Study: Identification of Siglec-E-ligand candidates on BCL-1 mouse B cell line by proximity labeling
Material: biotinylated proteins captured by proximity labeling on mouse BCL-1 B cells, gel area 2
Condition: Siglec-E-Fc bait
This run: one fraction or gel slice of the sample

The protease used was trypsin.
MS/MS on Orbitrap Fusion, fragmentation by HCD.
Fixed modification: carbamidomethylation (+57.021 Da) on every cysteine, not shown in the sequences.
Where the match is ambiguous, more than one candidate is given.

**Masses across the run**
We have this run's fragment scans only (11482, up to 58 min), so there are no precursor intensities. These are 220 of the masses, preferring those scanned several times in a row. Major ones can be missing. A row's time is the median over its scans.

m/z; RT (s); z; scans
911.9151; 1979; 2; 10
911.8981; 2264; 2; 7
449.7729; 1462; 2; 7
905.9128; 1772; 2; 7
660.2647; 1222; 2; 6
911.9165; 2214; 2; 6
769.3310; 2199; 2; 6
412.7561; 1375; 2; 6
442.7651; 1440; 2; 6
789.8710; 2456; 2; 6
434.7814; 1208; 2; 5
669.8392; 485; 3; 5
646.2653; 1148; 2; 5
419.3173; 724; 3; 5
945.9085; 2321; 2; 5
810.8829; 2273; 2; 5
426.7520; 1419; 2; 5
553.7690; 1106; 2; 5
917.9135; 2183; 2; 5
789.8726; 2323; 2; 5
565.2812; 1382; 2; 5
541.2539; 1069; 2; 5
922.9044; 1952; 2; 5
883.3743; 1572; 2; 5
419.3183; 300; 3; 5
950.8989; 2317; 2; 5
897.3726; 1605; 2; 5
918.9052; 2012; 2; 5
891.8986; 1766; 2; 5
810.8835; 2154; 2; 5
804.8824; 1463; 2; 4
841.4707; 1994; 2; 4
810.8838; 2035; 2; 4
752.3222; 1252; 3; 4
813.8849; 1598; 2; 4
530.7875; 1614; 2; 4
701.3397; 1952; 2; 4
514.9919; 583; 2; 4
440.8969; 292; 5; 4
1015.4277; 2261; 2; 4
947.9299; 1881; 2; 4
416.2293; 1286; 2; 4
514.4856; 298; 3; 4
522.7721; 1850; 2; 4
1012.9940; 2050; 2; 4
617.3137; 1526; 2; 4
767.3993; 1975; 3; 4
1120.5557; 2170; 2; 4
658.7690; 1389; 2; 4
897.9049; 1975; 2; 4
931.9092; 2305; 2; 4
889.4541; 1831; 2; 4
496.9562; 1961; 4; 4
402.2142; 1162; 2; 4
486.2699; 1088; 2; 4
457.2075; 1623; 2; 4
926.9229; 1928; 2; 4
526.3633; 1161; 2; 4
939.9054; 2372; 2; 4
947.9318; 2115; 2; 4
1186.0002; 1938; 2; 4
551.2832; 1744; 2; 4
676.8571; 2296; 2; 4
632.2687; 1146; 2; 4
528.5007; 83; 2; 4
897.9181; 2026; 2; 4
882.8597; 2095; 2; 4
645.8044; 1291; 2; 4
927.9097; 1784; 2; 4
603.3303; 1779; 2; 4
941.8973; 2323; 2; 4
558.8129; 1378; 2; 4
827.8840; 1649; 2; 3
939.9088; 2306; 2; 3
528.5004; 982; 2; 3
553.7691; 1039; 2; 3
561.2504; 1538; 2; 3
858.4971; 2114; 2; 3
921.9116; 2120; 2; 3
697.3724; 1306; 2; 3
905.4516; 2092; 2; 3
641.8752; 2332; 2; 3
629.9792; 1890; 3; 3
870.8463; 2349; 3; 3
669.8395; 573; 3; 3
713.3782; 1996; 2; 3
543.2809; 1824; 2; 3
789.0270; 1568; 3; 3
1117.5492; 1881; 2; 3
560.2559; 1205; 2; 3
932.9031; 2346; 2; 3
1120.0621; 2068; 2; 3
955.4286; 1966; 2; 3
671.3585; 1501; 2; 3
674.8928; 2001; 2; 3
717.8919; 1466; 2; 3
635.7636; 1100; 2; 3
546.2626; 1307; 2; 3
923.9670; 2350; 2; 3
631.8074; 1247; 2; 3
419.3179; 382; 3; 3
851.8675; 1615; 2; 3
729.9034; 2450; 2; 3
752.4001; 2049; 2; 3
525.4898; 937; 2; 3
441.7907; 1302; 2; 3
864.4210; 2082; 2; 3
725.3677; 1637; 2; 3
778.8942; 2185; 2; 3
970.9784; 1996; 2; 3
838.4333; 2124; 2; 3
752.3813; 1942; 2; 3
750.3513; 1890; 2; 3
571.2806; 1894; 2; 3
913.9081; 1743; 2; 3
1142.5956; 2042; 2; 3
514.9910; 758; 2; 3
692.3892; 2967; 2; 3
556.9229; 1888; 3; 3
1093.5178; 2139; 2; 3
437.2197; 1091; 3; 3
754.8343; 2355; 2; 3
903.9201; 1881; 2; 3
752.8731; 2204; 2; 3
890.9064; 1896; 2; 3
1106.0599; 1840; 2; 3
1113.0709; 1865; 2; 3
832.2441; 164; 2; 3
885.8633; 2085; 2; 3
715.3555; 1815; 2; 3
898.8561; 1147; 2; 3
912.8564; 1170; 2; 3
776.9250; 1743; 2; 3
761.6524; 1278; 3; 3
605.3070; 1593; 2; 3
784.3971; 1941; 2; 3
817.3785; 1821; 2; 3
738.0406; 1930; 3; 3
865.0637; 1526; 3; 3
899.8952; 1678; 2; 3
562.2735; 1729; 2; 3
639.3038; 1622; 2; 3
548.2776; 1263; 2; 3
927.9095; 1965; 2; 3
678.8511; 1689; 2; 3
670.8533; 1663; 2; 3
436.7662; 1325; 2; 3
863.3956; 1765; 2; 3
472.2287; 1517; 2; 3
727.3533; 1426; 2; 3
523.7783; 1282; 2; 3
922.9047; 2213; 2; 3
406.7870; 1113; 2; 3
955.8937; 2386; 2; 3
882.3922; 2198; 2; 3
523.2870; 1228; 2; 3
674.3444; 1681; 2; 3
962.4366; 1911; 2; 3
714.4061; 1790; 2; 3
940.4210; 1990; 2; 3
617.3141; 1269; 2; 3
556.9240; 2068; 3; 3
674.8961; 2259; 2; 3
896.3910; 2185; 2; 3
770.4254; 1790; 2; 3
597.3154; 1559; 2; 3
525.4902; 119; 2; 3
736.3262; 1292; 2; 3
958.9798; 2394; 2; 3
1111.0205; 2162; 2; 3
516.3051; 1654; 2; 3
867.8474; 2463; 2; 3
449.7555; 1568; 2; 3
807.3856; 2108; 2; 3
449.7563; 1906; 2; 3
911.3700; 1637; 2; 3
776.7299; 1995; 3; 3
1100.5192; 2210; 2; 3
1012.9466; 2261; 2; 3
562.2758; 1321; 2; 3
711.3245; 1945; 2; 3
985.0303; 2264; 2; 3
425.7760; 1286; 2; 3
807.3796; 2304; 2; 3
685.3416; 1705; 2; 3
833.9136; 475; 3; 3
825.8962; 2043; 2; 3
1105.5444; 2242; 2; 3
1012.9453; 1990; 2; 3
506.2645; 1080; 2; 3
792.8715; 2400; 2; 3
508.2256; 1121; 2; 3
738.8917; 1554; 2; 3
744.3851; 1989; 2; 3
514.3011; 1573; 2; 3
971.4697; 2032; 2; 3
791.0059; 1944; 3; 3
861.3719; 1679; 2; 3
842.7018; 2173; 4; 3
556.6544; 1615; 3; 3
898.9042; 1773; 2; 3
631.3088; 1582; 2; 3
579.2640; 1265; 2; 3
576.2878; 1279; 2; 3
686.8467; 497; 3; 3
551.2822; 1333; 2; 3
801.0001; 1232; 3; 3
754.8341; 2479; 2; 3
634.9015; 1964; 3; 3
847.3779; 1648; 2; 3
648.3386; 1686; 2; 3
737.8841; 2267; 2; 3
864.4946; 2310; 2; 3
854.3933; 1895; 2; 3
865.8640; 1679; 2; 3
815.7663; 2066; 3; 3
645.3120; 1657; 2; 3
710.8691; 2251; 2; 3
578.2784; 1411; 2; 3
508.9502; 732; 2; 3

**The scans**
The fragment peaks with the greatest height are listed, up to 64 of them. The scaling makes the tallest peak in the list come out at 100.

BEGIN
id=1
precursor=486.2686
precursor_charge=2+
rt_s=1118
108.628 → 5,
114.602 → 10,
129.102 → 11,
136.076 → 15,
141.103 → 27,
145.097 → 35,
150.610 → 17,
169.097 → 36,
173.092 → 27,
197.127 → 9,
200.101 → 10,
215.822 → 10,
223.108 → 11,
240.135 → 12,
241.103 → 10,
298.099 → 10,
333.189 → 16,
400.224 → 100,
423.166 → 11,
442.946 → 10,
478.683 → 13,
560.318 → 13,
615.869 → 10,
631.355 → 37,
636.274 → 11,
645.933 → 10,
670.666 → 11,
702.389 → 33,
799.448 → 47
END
Top candidate: TAPAANLASR 99%
Explained peaks: 141.103 int(AP-CO), 145.097 a2, 169.097 int(AP), 173.092 b2, 240.135 int(APA), 333.189 y3, 400.224 y8++, 560.318 y5, 631.355 y6, 702.389 y7, 799.448 y8

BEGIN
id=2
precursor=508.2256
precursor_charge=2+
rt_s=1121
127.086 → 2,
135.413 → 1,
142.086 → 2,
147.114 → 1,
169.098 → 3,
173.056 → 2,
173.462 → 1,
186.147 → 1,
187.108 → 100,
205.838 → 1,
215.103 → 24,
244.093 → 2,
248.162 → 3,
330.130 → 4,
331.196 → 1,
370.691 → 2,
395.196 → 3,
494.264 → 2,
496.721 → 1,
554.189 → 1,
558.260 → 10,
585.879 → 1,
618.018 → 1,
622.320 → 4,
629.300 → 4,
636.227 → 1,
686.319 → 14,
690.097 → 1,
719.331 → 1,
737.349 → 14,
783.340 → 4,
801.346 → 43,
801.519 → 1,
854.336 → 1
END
Top candidate: DVDGAYM(+15.99)TK 99%
Explained peaks: 147.114 y1, 173.056 int(DG), 187.108 a2, 215.103 b2, 244.093 int(DGA), 248.162 y2, 330.130 b3, 331.196 y3-CH4SO, 395.196 y3, 494.264 y4-CH4SO, 558.260 y4, 622.320 y6-CH4SO, 629.300 y5, 686.319 y6, 737.349 y7-CH4SO, 783.340 y7-H2O, 801.346 y7

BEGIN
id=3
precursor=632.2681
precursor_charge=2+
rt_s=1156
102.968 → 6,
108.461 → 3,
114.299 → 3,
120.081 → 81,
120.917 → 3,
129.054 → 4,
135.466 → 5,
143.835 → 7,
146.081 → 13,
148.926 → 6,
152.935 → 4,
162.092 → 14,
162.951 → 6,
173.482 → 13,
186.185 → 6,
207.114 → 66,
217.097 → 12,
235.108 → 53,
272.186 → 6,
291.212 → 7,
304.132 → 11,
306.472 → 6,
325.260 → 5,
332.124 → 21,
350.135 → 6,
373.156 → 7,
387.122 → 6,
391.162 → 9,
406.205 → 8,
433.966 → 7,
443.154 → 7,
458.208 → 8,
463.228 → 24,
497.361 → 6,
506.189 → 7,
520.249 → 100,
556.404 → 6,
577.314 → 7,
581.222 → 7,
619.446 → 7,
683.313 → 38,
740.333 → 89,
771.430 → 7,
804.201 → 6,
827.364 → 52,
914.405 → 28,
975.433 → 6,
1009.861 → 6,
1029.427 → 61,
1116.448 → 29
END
Top candidate: FSS(+27.99)SSGYGGGSSR 90%
Explained peaks: 120.081 F immonium, 207.114 a2, 217.097 b2-H2O, 235.108 b2, 332.124 b3-H2O, 350.135 b3, 406.205 y4, 463.228 y5, 506.189 b5-H2O, 520.249 y6, 581.222 b6, 683.313 y7, 740.333 y8, 827.364 y9, 914.405 y10, 1029.427 y11, 1116.448 y12

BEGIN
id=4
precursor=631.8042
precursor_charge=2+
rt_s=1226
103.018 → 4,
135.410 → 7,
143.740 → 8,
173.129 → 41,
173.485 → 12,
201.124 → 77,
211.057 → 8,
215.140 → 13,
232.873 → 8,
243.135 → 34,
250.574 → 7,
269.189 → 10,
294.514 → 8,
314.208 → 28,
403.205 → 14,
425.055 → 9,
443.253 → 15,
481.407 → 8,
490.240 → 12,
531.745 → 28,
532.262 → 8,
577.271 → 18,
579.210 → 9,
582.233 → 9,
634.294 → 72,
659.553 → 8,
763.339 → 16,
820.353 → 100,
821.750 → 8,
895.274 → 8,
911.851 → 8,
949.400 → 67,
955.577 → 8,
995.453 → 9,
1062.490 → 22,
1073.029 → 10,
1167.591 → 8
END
Top candidate: SLLEGEGSSGGGGR 99%
Explained peaks: 173.129 a2, 201.124 b2, 215.140 int(LE-CO), 243.135 int(LE), 314.208 b3, 403.205 y5, 443.253 b4, 490.240 y6, 531.745 y12++, 577.271 y7, 634.294 y8, 763.339 y9, 820.353 y10, 949.400 y11, 1062.490 y12

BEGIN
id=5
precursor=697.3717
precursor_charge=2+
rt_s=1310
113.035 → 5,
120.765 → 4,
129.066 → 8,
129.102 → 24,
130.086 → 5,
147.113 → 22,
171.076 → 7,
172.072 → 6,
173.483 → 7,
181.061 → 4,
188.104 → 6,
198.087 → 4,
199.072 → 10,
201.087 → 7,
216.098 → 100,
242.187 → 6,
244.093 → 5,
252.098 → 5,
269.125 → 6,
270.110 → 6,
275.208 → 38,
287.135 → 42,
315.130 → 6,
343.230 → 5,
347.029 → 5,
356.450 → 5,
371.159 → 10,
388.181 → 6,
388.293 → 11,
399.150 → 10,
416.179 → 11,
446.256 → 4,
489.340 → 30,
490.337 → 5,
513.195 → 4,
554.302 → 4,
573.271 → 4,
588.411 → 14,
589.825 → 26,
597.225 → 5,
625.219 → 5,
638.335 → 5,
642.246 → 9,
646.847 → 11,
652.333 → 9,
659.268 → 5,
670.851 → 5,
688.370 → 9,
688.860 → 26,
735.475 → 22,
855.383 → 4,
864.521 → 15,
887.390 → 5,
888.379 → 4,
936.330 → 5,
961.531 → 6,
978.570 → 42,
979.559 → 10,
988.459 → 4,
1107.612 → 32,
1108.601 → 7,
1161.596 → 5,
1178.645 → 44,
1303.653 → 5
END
Top candidate: TNAENEFVTIKK 99%
Explained peaks: 129.102 y1-H2O, 130.086 y1-NH3, 147.113 y1, 188.104 a2, 198.087 b2-H2O, 199.072 b2-NH3, 201.087 int(AE), 216.098 b2, 242.187 int(IK), 244.093 int(EN), 269.125 b3-H2O, 270.110 b3-NH3, 275.208 y2, 287.135 b3, 315.130 int(NAE), 388.181 a4, 388.293 y3, 399.150 b4-NH3, 416.179 b4, 489.340 y4, 513.195 b5-NH3, 554.302 y9++, 588.411 y5, 589.825 y10++, 638.335 y11-NH3++, 642.246 b6-NH3, 646.847 y11++, 659.268 b6, 688.370 precursor-H2O++, 688.860 precursor-NH3++, 735.475 y6, 864.521 y7, 887.390 b8-H2O, 888.379 b8-NH3, 961.531 y8-NH3, 978.570 y8, 1107.612 y9, 1178.645 y10

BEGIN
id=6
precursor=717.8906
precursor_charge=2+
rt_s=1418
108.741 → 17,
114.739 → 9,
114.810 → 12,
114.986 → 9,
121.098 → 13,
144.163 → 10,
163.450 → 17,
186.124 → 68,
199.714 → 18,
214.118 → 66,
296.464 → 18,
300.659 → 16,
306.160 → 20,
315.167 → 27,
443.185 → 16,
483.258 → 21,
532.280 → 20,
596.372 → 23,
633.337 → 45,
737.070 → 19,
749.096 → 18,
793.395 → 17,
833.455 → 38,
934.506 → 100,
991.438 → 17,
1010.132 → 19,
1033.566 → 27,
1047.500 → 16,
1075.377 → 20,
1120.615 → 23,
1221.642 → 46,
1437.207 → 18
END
Top candidate: NVTSVTSLTTQQR 90%
Explained peaks: 186.124 a2, 214.118 b2, 315.167 b3, 483.258 b5-H2O, 532.280 y4, 633.337 y5, 833.455 y7, 934.506 y8, 1033.566 y9, 1120.615 y10, 1221.642 y11

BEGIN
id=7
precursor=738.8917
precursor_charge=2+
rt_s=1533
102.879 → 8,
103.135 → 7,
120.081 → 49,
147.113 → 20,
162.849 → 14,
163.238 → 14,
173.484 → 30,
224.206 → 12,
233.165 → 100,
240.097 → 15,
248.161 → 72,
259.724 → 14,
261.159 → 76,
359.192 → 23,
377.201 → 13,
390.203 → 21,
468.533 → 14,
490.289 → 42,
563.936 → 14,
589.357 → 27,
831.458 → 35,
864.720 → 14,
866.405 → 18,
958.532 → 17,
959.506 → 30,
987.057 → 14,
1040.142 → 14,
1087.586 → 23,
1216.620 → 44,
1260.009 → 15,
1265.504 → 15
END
Top candidate: FLEQQNQVLETK 99%
Explained peaks: 120.081 F immonium, 147.113 y1, 233.165 a2, 248.161 y2, 261.159 b2, 359.192 y3-H2O, 377.201 y3, 390.203 b3, 490.289 y4, 589.357 y5, 831.458 y7, 1087.586 y9, 1216.620 y10

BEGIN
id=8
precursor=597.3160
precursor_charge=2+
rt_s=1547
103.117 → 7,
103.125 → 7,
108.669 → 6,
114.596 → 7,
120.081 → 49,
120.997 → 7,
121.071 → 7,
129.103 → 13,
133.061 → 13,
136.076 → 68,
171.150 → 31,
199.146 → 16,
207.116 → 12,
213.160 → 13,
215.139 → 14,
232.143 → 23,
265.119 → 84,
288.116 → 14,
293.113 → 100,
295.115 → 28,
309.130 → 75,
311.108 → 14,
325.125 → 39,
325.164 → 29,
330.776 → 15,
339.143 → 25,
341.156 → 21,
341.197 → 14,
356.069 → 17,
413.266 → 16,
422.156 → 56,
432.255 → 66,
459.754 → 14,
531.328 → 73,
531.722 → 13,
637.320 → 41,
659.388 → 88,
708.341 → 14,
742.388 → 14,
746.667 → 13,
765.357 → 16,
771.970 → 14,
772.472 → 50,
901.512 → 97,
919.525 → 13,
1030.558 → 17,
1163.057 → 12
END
Top candidate: YEELQVTVGR 99%
Explained peaks: 136.076 Y immonium, 232.143 y2, 265.119 a2, 293.113 b2, 422.156 b3, 432.255 y4, 531.328 y5, 659.388 y6, 772.472 y7, 901.512 y8, 1030.558 y9

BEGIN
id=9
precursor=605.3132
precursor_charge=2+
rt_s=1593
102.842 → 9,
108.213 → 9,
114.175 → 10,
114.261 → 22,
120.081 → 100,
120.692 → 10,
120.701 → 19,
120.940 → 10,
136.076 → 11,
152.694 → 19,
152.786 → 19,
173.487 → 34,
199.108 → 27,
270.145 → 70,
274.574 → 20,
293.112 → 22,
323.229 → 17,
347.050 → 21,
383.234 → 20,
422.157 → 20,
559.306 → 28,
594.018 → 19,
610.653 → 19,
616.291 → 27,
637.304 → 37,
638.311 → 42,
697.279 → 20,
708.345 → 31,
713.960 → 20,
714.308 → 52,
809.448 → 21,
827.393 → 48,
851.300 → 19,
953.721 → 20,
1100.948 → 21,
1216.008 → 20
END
Top candidate: (+27.99)-AVAILCNHQR 30%
Explained peaks: 199.108 b2, 270.145 b3, 383.234 b4, 697.279 y5-NH3, 714.308 y5, 827.393 y6

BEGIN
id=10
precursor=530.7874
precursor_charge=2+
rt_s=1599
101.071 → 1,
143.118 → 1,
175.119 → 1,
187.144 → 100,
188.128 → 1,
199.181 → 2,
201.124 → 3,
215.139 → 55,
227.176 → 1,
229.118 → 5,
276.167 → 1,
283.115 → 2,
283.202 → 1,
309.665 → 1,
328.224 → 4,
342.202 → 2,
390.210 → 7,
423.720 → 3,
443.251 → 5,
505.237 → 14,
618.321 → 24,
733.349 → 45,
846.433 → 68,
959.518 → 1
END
Top candidate: TLLDIDNTR 99%
Explained peaks: 175.119 y1, 187.144 a2, 199.181 int(LL-CO), 201.124 int(LD-CO), 215.139 b2, 227.176 int(LL), 229.118 int(LD), 276.167 y2, 309.665 y5++, 328.224 b3, 342.202 int(LLD), 390.210 y3, 423.720 y7++, 443.251 b4, 505.237 y4, 618.321 y5, 733.349 y6, 846.433 y7, 959.518 y8

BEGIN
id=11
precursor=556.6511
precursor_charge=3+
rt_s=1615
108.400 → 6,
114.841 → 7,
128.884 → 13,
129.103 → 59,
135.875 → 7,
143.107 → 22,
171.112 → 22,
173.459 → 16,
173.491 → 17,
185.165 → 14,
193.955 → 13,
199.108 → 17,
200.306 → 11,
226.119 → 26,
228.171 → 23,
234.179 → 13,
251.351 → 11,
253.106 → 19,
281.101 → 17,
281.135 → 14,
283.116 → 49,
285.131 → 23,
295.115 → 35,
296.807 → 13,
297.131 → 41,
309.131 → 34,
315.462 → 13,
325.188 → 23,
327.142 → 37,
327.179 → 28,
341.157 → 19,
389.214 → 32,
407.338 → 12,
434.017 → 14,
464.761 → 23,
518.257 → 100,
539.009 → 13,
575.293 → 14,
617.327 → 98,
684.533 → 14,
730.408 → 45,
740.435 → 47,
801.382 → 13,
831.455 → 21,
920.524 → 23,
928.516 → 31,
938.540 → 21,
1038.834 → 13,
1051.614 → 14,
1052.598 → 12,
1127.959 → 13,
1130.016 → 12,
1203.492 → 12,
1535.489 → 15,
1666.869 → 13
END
Top candidate: KVPQVSTPTLVEVS(+27.99)R 85%
Explained peaks: 228.171 b2, 325.188 int(VPQ), 389.214 y3, 464.761 y8++, 518.257 y4, 617.327 y5, 730.408 y6, 740.435 b7, 831.455 y7, 920.524 b9-H2O, 928.516 y8, 938.540 b9, 1051.614 b10

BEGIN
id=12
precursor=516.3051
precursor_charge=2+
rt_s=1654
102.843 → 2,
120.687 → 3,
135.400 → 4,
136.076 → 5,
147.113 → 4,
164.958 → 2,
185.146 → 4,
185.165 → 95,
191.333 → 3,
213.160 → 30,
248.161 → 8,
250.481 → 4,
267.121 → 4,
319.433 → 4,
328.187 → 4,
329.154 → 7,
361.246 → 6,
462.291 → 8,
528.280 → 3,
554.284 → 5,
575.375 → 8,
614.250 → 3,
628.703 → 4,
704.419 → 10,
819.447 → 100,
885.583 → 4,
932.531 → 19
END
Top candidate: VLDELTLTK 99%
Explained peaks: 147.113 y1, 185.165 a2, 213.160 b2, 248.161 y2, 328.187 b3, 361.246 y3, 462.291 y4, 575.375 y5, 704.419 y6, 819.447 y7, 932.531 y8

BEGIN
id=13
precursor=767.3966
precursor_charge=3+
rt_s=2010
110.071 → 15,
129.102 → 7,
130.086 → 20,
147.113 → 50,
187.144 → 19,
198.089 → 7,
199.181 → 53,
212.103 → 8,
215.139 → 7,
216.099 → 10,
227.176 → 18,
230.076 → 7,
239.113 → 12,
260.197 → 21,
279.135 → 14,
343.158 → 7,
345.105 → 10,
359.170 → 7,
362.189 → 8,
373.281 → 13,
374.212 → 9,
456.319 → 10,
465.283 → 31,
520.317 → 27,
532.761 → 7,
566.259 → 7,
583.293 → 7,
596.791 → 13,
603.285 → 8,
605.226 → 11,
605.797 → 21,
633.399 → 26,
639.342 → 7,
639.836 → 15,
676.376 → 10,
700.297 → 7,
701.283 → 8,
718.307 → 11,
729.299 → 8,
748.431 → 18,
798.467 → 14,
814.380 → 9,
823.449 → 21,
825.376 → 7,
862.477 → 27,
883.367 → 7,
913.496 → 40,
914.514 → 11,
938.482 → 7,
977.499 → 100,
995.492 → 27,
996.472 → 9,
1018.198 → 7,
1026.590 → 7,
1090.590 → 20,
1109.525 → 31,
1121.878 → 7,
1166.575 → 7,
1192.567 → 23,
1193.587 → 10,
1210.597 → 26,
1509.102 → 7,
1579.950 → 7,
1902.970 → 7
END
Top candidate: IITHPNFN(+0.98)GNTLDNDIM(+15.99)LIK 98%
Explained peaks: 110.071 H immonium, 129.102 y1-H2O, 130.086 y1-NH3, 147.113 y1, 187.144 y3++, 198.089 int(NT-H2O), 199.181 a2, 212.103 int(PN), 215.139 int(IT), 216.099 int(NT), 227.176 b2, 230.076 int(DN), 239.113 int(TH), 260.197 y2, 345.105 int(DND), 359.170 int(PNF), 373.281 y3, 374.212 int(IM(+15.99)L), 456.319 y4-CH4SO, 465.283 b4, 520.317 y4, 596.791 b11-H2O++, 605.797 b11++, 633.399 y5, 676.376 b6, 748.431 y6, 823.449 b7, 825.376 b15-H2O++, 862.477 y7, 913.496 y8-CH4SO, 938.482 b8, 977.499 y8, 995.492 b9, 1026.590 y9-CH4SO, 1090.590 y9, 1109.525 b10, 1192.567 b11-H2O, 1210.597 b11

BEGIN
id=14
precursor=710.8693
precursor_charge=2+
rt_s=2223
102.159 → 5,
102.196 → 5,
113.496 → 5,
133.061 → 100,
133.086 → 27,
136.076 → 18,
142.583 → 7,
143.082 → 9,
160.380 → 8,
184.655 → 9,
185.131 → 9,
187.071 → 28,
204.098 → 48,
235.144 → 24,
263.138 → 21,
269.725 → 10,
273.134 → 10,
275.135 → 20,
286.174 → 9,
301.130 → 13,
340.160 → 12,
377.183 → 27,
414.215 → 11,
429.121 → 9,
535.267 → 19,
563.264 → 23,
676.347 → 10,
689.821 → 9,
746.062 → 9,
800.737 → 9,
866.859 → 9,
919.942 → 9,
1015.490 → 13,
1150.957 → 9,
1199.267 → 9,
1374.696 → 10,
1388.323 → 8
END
Top candidate: YVNWIQQTIAAN 99%
Explained peaks: 133.061 y1, 136.076 Y immonium, 143.082 int(AA), 185.131 int(IA), 187.071 y2-NH3, 204.098 y2, 235.144 a2, 263.138 b2, 273.134 int(NW-CO), 275.135 y3, 286.174 int(TIA), 301.130 int(NW), 377.183 b3, 414.215 int(NWI), 535.267 a4, 563.264 b4, 676.347 b5, 1015.490 b8-H2O

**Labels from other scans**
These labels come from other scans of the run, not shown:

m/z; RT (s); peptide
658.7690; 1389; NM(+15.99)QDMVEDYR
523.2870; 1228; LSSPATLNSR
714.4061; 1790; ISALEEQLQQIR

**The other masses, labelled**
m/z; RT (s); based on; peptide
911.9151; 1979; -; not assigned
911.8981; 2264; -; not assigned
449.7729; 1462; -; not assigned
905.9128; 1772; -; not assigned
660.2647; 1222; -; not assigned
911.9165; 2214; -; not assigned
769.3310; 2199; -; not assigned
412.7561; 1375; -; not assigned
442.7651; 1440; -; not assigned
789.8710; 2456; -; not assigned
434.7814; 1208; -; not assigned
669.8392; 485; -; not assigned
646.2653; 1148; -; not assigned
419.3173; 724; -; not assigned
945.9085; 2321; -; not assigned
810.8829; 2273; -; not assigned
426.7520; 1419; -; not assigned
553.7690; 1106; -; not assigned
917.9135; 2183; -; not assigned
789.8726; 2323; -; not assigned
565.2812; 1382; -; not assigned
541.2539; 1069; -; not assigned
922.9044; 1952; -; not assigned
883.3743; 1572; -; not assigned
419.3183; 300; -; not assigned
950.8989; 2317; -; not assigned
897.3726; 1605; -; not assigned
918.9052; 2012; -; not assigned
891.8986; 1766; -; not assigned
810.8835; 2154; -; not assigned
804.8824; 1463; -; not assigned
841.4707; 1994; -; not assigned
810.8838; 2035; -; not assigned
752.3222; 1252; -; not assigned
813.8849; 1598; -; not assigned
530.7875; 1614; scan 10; TLLDIDNTR
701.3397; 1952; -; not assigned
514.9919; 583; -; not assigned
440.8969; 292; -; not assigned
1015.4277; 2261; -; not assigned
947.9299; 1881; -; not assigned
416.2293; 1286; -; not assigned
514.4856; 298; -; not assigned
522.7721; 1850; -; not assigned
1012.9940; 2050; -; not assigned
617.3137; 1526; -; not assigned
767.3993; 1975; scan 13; IITHPNFN(+0.98)GNTLDNDIM(+15.99)LIK
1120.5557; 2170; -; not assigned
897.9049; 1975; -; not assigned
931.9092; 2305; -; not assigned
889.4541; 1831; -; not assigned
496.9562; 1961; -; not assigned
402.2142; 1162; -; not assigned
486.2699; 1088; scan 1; TAPAANLASR
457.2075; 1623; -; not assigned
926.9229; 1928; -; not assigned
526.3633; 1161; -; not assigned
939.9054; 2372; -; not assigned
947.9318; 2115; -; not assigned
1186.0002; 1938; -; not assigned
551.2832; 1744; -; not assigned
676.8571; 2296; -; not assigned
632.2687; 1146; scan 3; FSS(+27.99)SSGYGGGSSR
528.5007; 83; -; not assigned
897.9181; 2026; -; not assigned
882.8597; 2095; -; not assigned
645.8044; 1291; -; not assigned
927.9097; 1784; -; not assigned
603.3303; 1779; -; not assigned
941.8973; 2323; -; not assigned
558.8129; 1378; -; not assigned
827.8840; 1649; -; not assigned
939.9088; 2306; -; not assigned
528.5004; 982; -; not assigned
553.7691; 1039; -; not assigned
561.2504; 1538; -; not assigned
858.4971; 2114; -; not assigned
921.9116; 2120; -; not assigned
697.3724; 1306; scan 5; TNAENEFVTIKK
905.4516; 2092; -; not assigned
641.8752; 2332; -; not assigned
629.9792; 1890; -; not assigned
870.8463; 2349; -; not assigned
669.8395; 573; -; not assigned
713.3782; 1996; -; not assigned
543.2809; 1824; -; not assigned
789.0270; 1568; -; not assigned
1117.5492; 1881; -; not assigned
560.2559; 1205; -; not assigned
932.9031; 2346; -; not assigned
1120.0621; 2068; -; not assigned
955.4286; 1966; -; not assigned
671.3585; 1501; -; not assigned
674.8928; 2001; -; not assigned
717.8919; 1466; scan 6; NVTSVTSLTTQQR
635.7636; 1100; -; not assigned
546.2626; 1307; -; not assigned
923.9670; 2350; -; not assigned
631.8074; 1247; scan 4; SLLEGEGSSGGGGR
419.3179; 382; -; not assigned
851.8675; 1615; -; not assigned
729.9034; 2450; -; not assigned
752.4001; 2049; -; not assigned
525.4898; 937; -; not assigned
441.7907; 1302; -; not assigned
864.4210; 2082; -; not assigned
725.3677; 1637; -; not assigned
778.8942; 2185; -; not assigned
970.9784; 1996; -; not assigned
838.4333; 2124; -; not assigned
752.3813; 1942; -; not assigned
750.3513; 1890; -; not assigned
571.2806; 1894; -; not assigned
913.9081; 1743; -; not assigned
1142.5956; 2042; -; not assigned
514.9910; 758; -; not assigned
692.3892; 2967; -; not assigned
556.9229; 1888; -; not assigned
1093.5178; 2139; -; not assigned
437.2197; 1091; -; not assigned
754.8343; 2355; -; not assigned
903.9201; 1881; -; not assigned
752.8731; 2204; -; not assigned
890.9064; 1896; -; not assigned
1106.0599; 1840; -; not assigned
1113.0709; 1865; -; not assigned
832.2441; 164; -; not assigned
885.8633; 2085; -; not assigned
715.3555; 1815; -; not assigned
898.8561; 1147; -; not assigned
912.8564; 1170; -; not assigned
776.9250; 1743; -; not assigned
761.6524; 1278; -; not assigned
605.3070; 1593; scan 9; (+27.99)-AVAILCNHQR (only a guess)
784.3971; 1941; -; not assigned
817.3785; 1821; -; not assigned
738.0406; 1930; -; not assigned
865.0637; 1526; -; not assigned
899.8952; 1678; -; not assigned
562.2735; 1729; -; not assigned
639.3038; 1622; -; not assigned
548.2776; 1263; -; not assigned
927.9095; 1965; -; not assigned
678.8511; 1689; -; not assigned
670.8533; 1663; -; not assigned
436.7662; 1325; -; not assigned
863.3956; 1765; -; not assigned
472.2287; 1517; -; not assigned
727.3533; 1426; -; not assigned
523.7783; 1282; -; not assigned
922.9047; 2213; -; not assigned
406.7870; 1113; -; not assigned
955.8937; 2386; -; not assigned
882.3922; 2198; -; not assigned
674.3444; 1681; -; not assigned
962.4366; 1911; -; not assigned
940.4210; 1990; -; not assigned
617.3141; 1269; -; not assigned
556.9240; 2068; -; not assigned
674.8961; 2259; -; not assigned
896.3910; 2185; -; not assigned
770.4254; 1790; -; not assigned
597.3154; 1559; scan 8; YEELQVTVGR
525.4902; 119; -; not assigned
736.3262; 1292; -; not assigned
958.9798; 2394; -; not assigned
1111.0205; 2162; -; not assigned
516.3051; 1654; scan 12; VLDELTLTK
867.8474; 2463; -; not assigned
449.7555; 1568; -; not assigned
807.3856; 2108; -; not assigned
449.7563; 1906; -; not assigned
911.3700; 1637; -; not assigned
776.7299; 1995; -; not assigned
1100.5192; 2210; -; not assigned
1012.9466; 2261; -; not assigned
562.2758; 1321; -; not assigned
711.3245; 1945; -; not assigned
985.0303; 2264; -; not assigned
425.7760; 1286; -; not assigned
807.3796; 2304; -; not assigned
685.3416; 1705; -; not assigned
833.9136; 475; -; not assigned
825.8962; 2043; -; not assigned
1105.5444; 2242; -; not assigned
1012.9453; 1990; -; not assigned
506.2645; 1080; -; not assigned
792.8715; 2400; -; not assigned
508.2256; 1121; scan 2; DVDGAYM(+15.99)TK
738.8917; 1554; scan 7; FLEQQNQVLETK
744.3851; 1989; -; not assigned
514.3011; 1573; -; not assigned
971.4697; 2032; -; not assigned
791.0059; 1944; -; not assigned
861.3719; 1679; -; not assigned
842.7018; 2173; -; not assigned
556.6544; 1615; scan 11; KVPQVSTPTLVEVS(+27.99)R
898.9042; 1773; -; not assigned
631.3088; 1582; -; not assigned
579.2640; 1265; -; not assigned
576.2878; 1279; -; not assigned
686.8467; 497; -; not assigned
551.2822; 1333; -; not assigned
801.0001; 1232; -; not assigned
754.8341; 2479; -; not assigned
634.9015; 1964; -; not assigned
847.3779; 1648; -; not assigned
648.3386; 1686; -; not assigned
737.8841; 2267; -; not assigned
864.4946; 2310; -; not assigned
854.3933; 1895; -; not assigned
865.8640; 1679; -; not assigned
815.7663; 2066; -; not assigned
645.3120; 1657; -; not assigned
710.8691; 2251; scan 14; YVNWIQQTIAAN
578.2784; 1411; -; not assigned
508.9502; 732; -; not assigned